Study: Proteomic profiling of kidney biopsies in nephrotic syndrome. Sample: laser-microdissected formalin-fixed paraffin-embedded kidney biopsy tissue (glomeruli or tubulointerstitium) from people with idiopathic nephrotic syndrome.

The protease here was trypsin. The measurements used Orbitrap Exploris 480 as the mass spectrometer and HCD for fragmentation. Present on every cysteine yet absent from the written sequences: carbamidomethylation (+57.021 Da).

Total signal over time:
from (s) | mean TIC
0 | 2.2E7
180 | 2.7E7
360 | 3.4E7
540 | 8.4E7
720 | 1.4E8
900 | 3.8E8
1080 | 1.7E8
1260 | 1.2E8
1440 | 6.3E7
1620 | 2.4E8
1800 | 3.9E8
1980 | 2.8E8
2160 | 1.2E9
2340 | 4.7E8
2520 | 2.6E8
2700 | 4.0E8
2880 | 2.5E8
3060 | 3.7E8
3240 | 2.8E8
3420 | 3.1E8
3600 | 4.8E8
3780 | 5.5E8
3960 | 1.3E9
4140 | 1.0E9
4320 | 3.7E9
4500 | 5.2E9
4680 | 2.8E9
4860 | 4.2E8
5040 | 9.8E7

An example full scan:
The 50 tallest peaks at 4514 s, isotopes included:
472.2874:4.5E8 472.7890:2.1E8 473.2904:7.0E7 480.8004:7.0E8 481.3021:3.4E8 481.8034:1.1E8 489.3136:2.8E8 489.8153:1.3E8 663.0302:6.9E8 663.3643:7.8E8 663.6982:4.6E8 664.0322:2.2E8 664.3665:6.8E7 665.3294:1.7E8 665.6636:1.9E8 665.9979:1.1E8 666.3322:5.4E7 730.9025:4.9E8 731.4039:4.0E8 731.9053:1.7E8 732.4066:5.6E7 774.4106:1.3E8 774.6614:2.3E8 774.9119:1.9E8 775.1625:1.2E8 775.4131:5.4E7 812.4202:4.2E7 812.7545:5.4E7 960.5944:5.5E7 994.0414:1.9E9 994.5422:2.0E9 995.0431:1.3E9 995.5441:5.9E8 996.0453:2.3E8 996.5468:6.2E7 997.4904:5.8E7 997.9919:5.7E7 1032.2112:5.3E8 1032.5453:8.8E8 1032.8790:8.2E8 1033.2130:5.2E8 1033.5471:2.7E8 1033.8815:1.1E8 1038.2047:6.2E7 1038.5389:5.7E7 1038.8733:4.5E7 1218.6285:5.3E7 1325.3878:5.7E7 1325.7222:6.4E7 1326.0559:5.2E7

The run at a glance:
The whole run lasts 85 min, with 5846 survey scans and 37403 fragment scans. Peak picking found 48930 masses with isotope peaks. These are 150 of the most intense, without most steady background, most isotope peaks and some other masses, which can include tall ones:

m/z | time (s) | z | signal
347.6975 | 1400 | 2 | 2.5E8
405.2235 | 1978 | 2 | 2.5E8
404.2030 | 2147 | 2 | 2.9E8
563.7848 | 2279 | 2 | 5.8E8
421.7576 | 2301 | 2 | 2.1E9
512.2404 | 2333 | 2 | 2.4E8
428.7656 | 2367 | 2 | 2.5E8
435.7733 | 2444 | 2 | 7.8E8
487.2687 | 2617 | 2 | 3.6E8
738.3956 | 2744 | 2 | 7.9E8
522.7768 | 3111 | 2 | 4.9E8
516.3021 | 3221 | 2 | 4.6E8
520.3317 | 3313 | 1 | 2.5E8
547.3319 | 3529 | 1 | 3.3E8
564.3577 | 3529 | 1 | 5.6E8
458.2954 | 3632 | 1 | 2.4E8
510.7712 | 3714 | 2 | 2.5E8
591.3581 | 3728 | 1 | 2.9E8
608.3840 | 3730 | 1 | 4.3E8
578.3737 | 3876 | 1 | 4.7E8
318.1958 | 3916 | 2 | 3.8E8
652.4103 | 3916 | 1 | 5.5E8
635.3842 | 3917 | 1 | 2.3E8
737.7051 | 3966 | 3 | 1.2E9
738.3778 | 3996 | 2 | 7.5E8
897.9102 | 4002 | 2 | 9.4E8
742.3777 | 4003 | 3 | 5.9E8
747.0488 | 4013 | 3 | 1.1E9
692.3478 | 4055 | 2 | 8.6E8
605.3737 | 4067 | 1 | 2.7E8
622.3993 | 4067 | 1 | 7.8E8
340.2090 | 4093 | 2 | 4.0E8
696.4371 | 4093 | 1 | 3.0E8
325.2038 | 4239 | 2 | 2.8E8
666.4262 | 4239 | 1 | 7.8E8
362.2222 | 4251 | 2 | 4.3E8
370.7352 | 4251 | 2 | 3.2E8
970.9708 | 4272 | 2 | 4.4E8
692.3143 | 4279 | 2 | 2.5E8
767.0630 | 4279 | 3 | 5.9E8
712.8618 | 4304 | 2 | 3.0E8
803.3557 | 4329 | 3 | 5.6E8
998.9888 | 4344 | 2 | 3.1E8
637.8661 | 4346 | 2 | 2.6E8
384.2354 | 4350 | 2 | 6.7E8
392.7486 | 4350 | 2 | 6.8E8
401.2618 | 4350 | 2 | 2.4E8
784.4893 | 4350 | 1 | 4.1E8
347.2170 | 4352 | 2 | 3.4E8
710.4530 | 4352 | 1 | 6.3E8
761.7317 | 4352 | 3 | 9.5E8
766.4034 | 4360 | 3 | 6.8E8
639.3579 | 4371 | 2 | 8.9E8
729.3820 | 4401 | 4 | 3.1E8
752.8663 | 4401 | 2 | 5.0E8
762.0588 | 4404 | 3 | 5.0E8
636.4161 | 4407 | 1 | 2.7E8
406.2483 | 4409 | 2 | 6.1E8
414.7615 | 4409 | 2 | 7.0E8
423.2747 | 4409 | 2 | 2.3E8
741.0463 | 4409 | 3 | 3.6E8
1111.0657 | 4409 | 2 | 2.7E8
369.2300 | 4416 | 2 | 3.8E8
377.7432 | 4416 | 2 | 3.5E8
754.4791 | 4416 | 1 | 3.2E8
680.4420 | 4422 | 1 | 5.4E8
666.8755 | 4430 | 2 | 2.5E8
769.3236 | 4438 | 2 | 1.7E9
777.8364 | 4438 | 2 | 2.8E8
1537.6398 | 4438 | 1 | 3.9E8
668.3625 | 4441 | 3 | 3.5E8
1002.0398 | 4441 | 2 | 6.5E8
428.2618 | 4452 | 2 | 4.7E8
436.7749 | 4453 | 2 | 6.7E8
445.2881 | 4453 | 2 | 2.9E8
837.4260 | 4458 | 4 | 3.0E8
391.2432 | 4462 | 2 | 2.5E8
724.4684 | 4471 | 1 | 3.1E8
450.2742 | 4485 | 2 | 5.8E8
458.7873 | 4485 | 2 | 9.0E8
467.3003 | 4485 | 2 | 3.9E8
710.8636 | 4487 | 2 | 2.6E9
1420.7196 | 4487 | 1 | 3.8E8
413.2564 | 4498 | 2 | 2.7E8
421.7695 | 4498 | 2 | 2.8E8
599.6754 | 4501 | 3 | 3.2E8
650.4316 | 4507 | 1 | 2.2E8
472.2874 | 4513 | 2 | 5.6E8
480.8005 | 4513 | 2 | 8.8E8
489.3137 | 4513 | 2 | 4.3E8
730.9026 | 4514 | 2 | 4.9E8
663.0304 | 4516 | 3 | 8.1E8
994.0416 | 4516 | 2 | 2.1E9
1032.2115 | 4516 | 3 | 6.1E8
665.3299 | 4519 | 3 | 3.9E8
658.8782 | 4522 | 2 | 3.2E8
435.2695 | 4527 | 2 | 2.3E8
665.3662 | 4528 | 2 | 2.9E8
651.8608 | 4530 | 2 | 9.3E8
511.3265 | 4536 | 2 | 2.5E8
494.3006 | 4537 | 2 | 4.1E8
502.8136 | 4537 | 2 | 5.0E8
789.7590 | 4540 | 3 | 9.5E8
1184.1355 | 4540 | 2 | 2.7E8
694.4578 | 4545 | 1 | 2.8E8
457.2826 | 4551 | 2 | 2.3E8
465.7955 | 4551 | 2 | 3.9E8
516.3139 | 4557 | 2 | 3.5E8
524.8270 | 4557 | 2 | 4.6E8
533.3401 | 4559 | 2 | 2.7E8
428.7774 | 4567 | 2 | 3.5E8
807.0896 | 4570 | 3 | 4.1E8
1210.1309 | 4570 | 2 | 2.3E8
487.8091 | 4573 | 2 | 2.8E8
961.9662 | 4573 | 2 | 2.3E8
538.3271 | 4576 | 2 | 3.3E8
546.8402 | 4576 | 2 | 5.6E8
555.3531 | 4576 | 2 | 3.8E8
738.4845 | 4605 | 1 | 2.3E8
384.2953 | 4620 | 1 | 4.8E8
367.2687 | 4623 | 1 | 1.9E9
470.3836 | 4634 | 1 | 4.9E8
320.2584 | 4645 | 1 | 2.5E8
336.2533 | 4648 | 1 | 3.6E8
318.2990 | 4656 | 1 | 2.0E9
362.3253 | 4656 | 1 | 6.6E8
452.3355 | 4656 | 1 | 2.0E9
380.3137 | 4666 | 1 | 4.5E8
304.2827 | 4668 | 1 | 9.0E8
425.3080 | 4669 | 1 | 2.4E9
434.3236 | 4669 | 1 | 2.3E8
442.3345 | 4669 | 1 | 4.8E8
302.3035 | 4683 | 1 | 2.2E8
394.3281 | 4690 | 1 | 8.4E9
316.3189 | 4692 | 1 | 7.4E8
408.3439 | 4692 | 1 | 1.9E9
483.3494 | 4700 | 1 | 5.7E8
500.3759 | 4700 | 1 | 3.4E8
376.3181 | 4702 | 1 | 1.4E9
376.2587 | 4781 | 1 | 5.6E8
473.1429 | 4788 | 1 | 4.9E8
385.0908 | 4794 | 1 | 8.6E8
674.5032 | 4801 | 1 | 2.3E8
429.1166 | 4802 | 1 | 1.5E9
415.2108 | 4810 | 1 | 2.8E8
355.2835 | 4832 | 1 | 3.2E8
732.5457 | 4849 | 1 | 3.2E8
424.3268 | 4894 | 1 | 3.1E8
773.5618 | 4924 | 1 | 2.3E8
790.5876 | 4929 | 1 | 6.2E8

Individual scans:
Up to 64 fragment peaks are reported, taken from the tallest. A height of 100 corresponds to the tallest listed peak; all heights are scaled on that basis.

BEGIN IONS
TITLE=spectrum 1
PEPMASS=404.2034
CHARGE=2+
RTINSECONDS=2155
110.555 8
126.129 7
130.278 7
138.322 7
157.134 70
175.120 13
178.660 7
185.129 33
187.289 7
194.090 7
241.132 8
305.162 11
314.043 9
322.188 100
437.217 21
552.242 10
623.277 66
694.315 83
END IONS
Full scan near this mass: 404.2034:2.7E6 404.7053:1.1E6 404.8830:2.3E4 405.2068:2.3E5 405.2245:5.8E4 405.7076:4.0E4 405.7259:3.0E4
Peak annotations: 175.12: y1 +R | 322.19: y2 +F | 437.22: y3 +D | 552.24: y4 +D | 623.28: y5 +A | 694.32: y6 +A | 185.13: b2 +LA | 305.16: y2-NH3 | 157.13: a2
First choice: LAADDFR, probability 0.99

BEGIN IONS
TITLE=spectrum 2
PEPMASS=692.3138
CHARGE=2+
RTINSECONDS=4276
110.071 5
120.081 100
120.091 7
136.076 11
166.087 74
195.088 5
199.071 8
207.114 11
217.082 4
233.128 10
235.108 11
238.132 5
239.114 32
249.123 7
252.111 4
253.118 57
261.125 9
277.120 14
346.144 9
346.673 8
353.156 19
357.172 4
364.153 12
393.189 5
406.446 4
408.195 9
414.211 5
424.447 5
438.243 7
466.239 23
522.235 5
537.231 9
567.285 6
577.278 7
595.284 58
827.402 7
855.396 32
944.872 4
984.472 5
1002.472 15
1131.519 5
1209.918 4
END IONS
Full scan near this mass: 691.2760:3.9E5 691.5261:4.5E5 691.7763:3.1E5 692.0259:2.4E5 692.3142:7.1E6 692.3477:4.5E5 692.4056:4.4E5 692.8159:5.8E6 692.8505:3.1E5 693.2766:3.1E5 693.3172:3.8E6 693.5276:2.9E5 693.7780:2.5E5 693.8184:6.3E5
Peak annotations: 166.09: y1 +F | 253.12: y2 +S | 239.11: b2 +TH | 353.16: b3 +N | 466.24: b4 +L | 595.28: b5 +E | 346.67: b6++ +P | 855.40: b7 +Y | 1002.47: b8 +F | 1131.52: b9 +E | 235.11: y2-H2O | 364.15: y3-H2O | 577.28: b5-H2O | 984.47: b8-H2O | 438.24: a4 | 567.29: a5 | 827.40: a7 | 199.07: internal-ES-H2O | 217.08: internal-ES | 233.13: internal-PY-CO | 249.12: internal-FE-CO | 252.11: internal-HN | 261.13: internal-PY | 277.12: internal-FE | 408.20: internal-PYF | 537.23: internal-EPYF | 110.07: imm. H | 120.08: imm. F | 136.08: imm. Y
First choice: THNLEPYFESF, probability 0.99

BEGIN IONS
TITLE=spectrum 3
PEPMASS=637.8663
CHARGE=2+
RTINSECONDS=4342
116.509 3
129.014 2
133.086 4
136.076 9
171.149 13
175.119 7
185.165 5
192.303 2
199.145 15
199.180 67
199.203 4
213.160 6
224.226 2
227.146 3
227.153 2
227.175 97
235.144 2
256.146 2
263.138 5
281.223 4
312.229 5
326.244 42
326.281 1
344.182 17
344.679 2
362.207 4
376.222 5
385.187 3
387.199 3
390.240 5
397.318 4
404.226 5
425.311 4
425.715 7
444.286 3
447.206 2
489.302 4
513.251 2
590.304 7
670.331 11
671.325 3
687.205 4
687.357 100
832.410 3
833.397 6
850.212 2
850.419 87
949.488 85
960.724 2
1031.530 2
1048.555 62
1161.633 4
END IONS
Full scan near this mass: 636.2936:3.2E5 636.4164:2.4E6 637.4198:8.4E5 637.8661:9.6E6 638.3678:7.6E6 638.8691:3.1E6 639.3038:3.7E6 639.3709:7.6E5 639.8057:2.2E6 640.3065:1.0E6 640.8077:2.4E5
Peak annotations: 175.12: y1 +R | 404.23: y3 +TQ | 590.30: y4 +W | 687.36: y5 +P | 344.18: y5++ | 850.42: y6 +Y | 425.72: y6++ | 949.49: y7 +V | 1048.56: y8 +V | 1161.63: y9 +L | 227.18: b2 +LL | 326.24: b3 +V | 425.31: b4 +V | 387.20: y3-NH3 | 670.33: y5-NH3 | 832.41: y6-H2O | 833.40: y6-NH3 | 1031.53: y8-NH3 | 199.18: a2 | 397.32: a4 | 171.15: internal-VV-CO | 185.17: internal-LV-CO | 199.15: internal-VV | 213.16: internal-LV | 235.14: internal-VY-CO | 263.14: internal-VY | 312.23: internal-LVV | 362.21: internal-VVY | 385.19: internal-PWT | 447.21: internal-YPW | 136.08: imm. Y
First choice: LLVVYPWTQR, probability 0.99

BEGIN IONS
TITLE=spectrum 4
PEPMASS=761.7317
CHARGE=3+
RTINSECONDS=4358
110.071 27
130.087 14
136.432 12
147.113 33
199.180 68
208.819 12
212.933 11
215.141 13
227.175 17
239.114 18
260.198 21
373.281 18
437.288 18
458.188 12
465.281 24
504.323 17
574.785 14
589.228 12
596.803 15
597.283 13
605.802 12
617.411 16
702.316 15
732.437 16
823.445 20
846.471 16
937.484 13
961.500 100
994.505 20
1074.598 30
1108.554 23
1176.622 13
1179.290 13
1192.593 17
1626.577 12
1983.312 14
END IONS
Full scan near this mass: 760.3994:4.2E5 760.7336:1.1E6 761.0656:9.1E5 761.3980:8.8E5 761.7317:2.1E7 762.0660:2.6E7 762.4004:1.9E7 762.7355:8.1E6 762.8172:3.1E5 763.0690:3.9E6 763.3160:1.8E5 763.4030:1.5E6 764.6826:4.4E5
Peak annotations: 147.11: y1 +K | 260.20: y2 +I | 373.28: y3 +L | 504.32: y4 +M | 617.41: y5 +I | 732.44: y6 +D | 846.47: y7 +N | 961.50: y8 +D | 1074.60: y9 +L | 227.18: b2 +II | 465.28: b4 +TH | 823.45: b7 +PNF | 937.48: b8 +N | 994.51: b9 +G | 1108.55: b10 +N | 130.09: y1-NH3 | 1192.59: b11-NH3 | 199.18: a2 | 437.29: a4 | 215.14: internal-IT | 239.11: internal-TH | 458.19: internal-LDND | 110.07: imm. H
First choice: IITHPNFNGNTLDNDIMLIK, probability 0.99

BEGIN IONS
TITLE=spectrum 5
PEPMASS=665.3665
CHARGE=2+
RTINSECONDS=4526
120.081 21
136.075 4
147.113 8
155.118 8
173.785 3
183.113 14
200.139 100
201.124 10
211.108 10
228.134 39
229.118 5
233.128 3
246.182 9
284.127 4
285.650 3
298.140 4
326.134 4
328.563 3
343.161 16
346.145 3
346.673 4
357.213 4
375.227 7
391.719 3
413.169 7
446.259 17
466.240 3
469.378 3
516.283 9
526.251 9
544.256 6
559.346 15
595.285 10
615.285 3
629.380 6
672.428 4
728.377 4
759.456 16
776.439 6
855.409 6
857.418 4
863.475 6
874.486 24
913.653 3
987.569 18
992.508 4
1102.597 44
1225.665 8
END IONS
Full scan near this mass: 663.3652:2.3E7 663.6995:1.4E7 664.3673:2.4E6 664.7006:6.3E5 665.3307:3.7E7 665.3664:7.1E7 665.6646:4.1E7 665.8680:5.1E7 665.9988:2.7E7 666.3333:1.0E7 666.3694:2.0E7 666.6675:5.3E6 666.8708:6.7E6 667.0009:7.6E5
Peak annotations: 147.11: y1 +K | 246.18: y2 +V | 375.23: y3 +E | 446.26: y4 +A | 559.35: y5 +I | 672.43: y6 +I | 759.46: y7 +S | 874.49: y8 +D | 987.57: y9 +L | 1102.60: y10 +D | 228.13: b2 +NL | 343.16: b3 +D | 357.21: y3-H2O | 211.11: b2-NH3 | 326.13: b3-NH3 | 200.14: a2 | 183.11: internal-SI-H2O | 201.12: internal-SI | 229.12: internal-LD
First choice: NLDLDSIIAEVK, probability 0.99
Probably mixed in: THNLEPYFESFINNLR, charge 3, m/z 665.33; its peaks: 466.24: b4 | 595.29: b5 | 776.44: y6 | 863.48: y7 | 992.51: y8

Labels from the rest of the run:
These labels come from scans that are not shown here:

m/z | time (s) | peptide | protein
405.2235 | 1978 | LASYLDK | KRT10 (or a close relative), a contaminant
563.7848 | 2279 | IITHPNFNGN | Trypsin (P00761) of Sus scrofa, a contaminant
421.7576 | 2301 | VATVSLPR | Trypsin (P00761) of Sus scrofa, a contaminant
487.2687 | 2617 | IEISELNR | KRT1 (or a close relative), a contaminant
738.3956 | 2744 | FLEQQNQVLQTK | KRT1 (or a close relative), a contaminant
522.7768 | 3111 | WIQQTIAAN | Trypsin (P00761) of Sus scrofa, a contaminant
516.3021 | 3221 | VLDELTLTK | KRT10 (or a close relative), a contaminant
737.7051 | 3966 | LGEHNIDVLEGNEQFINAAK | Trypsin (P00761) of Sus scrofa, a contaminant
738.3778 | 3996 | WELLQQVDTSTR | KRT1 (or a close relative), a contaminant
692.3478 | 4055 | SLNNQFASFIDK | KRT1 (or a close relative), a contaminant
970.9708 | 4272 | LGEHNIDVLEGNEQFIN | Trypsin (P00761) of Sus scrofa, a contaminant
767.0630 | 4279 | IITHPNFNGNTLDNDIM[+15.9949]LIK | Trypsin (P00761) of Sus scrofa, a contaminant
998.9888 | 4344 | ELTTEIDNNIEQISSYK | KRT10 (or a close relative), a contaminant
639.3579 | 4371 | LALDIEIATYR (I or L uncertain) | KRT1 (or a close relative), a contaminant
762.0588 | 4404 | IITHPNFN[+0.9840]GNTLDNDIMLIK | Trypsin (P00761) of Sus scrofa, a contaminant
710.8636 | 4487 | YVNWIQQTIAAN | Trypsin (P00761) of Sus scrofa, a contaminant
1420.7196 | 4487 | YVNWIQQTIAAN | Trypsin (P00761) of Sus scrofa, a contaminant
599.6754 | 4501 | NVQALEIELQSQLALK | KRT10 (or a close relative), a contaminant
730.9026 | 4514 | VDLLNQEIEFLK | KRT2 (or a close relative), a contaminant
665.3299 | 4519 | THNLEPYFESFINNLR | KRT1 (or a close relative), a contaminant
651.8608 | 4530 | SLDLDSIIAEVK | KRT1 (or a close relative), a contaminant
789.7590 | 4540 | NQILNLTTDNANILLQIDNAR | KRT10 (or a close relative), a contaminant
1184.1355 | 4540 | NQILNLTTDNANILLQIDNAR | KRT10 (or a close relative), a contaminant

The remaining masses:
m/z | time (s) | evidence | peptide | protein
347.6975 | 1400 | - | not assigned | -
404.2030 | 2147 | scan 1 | LAADDFR | KRT10 (or a close relative), a contaminant
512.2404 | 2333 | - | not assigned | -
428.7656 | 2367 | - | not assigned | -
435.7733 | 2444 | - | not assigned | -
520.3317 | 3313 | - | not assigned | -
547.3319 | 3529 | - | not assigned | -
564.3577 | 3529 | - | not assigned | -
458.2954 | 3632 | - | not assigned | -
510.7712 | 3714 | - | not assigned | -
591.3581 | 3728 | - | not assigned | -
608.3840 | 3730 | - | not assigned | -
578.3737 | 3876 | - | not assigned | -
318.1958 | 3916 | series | likely a PEG-type polymer or detergent, one of a series with steps of C2H4O | -
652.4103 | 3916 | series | likely a PEG-type polymer or detergent, one of a series with steps of C2H4O | -
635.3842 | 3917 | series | likely a PEG-type polymer or detergent, one of a series with steps of C2H4O | -
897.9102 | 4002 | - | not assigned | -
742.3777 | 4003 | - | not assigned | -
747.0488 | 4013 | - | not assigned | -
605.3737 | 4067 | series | likely a PEG-type polymer or detergent, one of a series with steps of C2H4O | -
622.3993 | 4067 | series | likely a PEG-type polymer or detergent, one of a series with steps of C2H4O | -
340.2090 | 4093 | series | likely a PEG-type polymer or detergent, one of a series with steps of C2H4O | -
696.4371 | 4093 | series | likely a PEG-type polymer or detergent, one of a series with steps of C2H4O | -
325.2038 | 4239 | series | likely a PEG-type polymer or detergent, one of a series with steps of C2H4O | -
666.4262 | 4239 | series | likely a PEG-type polymer or detergent, one of a series with steps of C2H4O | -
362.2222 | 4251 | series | likely a PEG-type polymer or detergent, one of a series with steps of C2H4O | -
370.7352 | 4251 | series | likely a PEG-type polymer or detergent, one of a series with steps of C2H4O | -
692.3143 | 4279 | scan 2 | THNLEPYFESF | KRT1 (or a close relative), a contaminant
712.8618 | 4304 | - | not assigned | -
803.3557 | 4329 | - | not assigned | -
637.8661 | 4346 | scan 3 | LLVVYPWTQR | HBB (or a close relative)
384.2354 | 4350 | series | likely a PEG-type polymer or detergent, one of a series with steps of C2H4O | -
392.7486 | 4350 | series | likely a PEG-type polymer or detergent, one of a series with steps of C2H4O | -
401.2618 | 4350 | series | likely a PEG-type polymer or detergent, one of a series with steps of C2H4O | -
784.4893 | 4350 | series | likely a PEG-type polymer or detergent, one of a series with steps of C2H4O | -
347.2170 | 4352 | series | likely a PEG-type polymer or detergent, one of a series with steps of C2H4O | -
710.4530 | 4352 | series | likely a PEG-type polymer or detergent, one of a series with steps of C2H4O | -
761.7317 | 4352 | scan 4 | IITHPNFNGNTLDNDIMLIK | Trypsin (P00761) of Sus scrofa, a contaminant
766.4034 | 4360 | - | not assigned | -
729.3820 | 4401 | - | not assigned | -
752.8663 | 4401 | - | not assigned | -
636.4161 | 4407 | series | likely a PEG-type polymer or detergent, one of a series with steps of C2H4O | -
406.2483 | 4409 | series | likely a PEG-type polymer or detergent, one of a series with steps of C2H4O | -
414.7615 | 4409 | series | likely a PEG-type polymer or detergent, one of a series with steps of C2H4O | -
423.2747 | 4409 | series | likely a PEG-type polymer or detergent, one of a series with steps of C2H4O | -
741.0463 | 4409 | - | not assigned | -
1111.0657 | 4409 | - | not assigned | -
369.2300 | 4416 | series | likely a PEG-type polymer or detergent, one of a series with steps of C2H4O | -
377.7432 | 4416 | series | likely a PEG-type polymer or detergent, one of a series with steps of C2H4O | -
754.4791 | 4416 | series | likely a PEG-type polymer or detergent, one of a series with steps of C2H4O | -
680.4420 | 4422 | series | likely a PEG-type polymer or detergent, one of a series with steps of C2H4O | -
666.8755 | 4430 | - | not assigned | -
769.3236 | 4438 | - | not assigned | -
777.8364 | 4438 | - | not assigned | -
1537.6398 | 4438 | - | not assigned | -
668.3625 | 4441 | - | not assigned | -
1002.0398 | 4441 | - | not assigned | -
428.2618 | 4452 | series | likely a PEG-type polymer or detergent, one of a series with steps of C2H4O | -
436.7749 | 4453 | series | likely a PEG-type polymer or detergent, one of a series with steps of C2H4O | -
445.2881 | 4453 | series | likely a PEG-type polymer or detergent, one of a series with steps of C2H4O | -
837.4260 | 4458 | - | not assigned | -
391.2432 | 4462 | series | likely a PEG-type polymer or detergent, one of a series with steps of C2H4O | -
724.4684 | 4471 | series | likely a PEG-type polymer or detergent, one of a series with steps of C2H4O | -
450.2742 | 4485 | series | likely a PEG-type polymer or detergent, one of a series with steps of C2H4O | -
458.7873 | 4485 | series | likely a PEG-type polymer or detergent, one of a series with steps of C2H4O | -
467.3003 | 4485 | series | likely a PEG-type polymer or detergent, one of a series with steps of C2H4O | -
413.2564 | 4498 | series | likely a PEG-type polymer or detergent, one of a series with steps of C2H4O | -
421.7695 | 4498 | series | likely a PEG-type polymer or detergent, one of a series with steps of C2H4O | -
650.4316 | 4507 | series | likely a PEG-type polymer or detergent, one of a series with steps of C2H4O | -
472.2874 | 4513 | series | likely a PEG-type polymer or detergent, one of a series with steps of C2H4O | -
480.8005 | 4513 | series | likely a PEG-type polymer or detergent, one of a series with steps of C2H4O | -
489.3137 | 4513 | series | likely a PEG-type polymer or detergent, one of a series with steps of C2H4O | -
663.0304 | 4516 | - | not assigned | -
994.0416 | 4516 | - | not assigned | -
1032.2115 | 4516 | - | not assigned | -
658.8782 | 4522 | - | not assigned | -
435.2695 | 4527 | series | likely a PEG-type polymer or detergent, one of a series with steps of C2H4O | -
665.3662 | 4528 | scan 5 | NLDLDSIIAEVK | KRT2 (or a close relative), a contaminant
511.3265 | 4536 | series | likely a PEG-type polymer or detergent, one of a series with steps of C2H4O | -
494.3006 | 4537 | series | likely a PEG-type polymer or detergent, one of a series with steps of C2H4O | -
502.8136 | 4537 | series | likely a PEG-type polymer or detergent, one of a series with steps of C2H4O | -
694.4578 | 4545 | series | likely a PEG-type polymer or detergent, one of a series with steps of C2H4O | -
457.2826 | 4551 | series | likely a PEG-type polymer or detergent, one of a series with steps of C2H4O | -
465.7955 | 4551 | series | likely a PEG-type polymer or detergent, one of a series with steps of C2H4O | -
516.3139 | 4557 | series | likely a PEG-type polymer or detergent, one of a series with steps of C2H4O | -
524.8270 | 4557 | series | likely a PEG-type polymer or detergent, one of a series with steps of C2H4O | -
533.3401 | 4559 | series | likely a PEG-type polymer or detergent, one of a series with steps of C2H4O | -
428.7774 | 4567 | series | likely a PEG-type polymer or detergent, one of a series with steps of C2H4O | -
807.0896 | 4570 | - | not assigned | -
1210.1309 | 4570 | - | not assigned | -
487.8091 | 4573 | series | likely a PEG-type polymer or detergent, one of a series with steps of C2H4O | -
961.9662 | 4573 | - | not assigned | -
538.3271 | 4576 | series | likely a PEG-type polymer or detergent, one of a series with steps of C2H4O | -
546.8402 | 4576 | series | likely a PEG-type polymer or detergent, one of a series with steps of C2H4O | -
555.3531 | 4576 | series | likely a PEG-type polymer or detergent, one of a series with steps of C2H4O | -
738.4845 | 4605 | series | likely a PEG-type polymer or detergent, one of a series with steps of C2H4O | -
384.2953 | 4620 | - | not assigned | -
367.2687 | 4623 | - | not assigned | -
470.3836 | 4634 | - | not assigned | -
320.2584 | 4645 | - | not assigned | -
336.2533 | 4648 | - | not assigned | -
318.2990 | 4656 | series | likely a PEG-type polymer or detergent, one of a series with steps of C2H4O | -
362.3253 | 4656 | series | likely a PEG-type polymer or detergent, one of a series with steps of C2H4O | -
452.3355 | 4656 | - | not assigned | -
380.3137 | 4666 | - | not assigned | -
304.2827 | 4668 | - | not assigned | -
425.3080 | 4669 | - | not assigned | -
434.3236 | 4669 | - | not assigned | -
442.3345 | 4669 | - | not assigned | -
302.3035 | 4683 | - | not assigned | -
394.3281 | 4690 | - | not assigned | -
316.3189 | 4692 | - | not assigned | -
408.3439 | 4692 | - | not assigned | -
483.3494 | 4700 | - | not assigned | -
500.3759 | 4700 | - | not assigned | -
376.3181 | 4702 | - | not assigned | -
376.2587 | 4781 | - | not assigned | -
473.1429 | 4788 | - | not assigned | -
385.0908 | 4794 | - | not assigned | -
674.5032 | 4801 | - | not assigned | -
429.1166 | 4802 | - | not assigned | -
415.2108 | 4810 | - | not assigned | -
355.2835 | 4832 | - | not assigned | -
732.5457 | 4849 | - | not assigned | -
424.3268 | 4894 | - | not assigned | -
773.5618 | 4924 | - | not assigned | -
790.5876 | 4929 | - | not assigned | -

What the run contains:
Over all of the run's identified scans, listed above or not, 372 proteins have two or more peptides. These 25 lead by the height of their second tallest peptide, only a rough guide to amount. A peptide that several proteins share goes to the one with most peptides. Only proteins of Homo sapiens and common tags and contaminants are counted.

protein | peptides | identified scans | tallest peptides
Trypsin (P00761, Sus scrofa), a common contaminant | 42 | 301 | 2.6E9 2.1E9 1.2E9
Keratin, type II cytoskeletal 1 (KRT1, P04264), a common contaminant | 131 | 626 | 9.3E8 8.9E8 8.6E8
Keratin, type I cytoskeletal 10 (KRT10, P13645), a common contaminant | 119 | 389 | 9.5E8 4.6E8 3.2E8
Keratin, type II cytoskeletal 2 epidermal (KRT2, P35908), a common contaminant | 103 | 315 | 4.9E8 2.9E8 1.7E8
Hemoglobin subunit beta (HBB, P68871) | 26 | 74 | 2.6E8 1.5E8 9.5E7
Keratin, type I cytoskeletal 9 (KRT9, P35527), a common contaminant | 94 | 337 | 2.0E8 1.4E8 1.4E8
Hemoglobin subunit alpha (HBA1, P69905) | 22 | 74 | 7.2E7 6.6E7 3.2E7
Kappa-casein (CSN3, P02668, Bos taurus), a common contaminant | 7 | 11 | 5.9E7 5.7E7 2.3E6
Keratin, type I cytoskeletal 14 (KRT14, P02533), a common contaminant | 43 | 108 | 1.5E8 5.3E7 3.5E7
Keratin, type II cytoskeletal 5 (KRT5, P13647), a common contaminant | 45 | 102 | 6.6E7 5.1E7 2.5E7
Alpha-S1-casein (CSN1S1, P02662, Bos taurus), a common contaminant | 8 | 12 | 1.8E8 4.8E7 3.8E7
Beta-casein (CSN2, P02666, Bos taurus), a common contaminant | 7 | 16 | 6.8E7 2.9E7 2.0E7
Histone H4 (H4C1, P62805) | 7 | 16 | 3.3E7 2.4E7 1.1E7
Protein S100-A8 (S100A8, P05109) | 10 | 28 | 2.7E7 1.9E7 1.4E7
Keratin, type I cytoskeletal 17 (KRT17, Q04695), a common contaminant | 21 | 39 | 3.2E7 1.8E7 3.9E6
Protein S100-A9 (S100A9, P06702) | 11 | 28 | 5.9E7 1.8E7 1.0E7
Actin, cytoplasmic 2 (ACTG1, P63261) | 39 | 91 | 2.1E7 1.6E7 1.5E7
Keratin, type II cytoskeletal 6A (KRT6A, P02538), a common contaminant | 28 | 53 | 9.0E7 1.4E7 1.3E7
Protein S100-A7 (S100A7, P31151) | 9 | 18 | 2.7E7 1.4E7 5.4E6
Histone H2B type 1-D (H2BC5, P58876) (or a close relative) | 7 | 12 | 1.8E7 1.4E7 1.3E7
Glyceraldehyde-3-phosphate dehydrogenase (GAPDH, P04406) | 17 | 29 | 1.9E7 1.2E7 3.5E6
Alpha-S2-casein (CSN1S2, P02663, Bos taurus), a common contaminant | 7 | 14 | 2.6E7 1.1E7 1.1E6
Histone H2A type 1-D (H2AC7, P20671) (or a close relative) | 6 | 12 | 3.6E7 1.0E7 5.1E6
Keratin, type II cytoskeletal 78 (KRT78, Q8N1N4), a common contaminant | 16 | 20 | 1.7E7 8.9E6 3.2E6
Filaggrin-2 (FLG2, Q5D862), a common contaminant | 17 | 25 | 1.1E8 8.8E6 3.3E6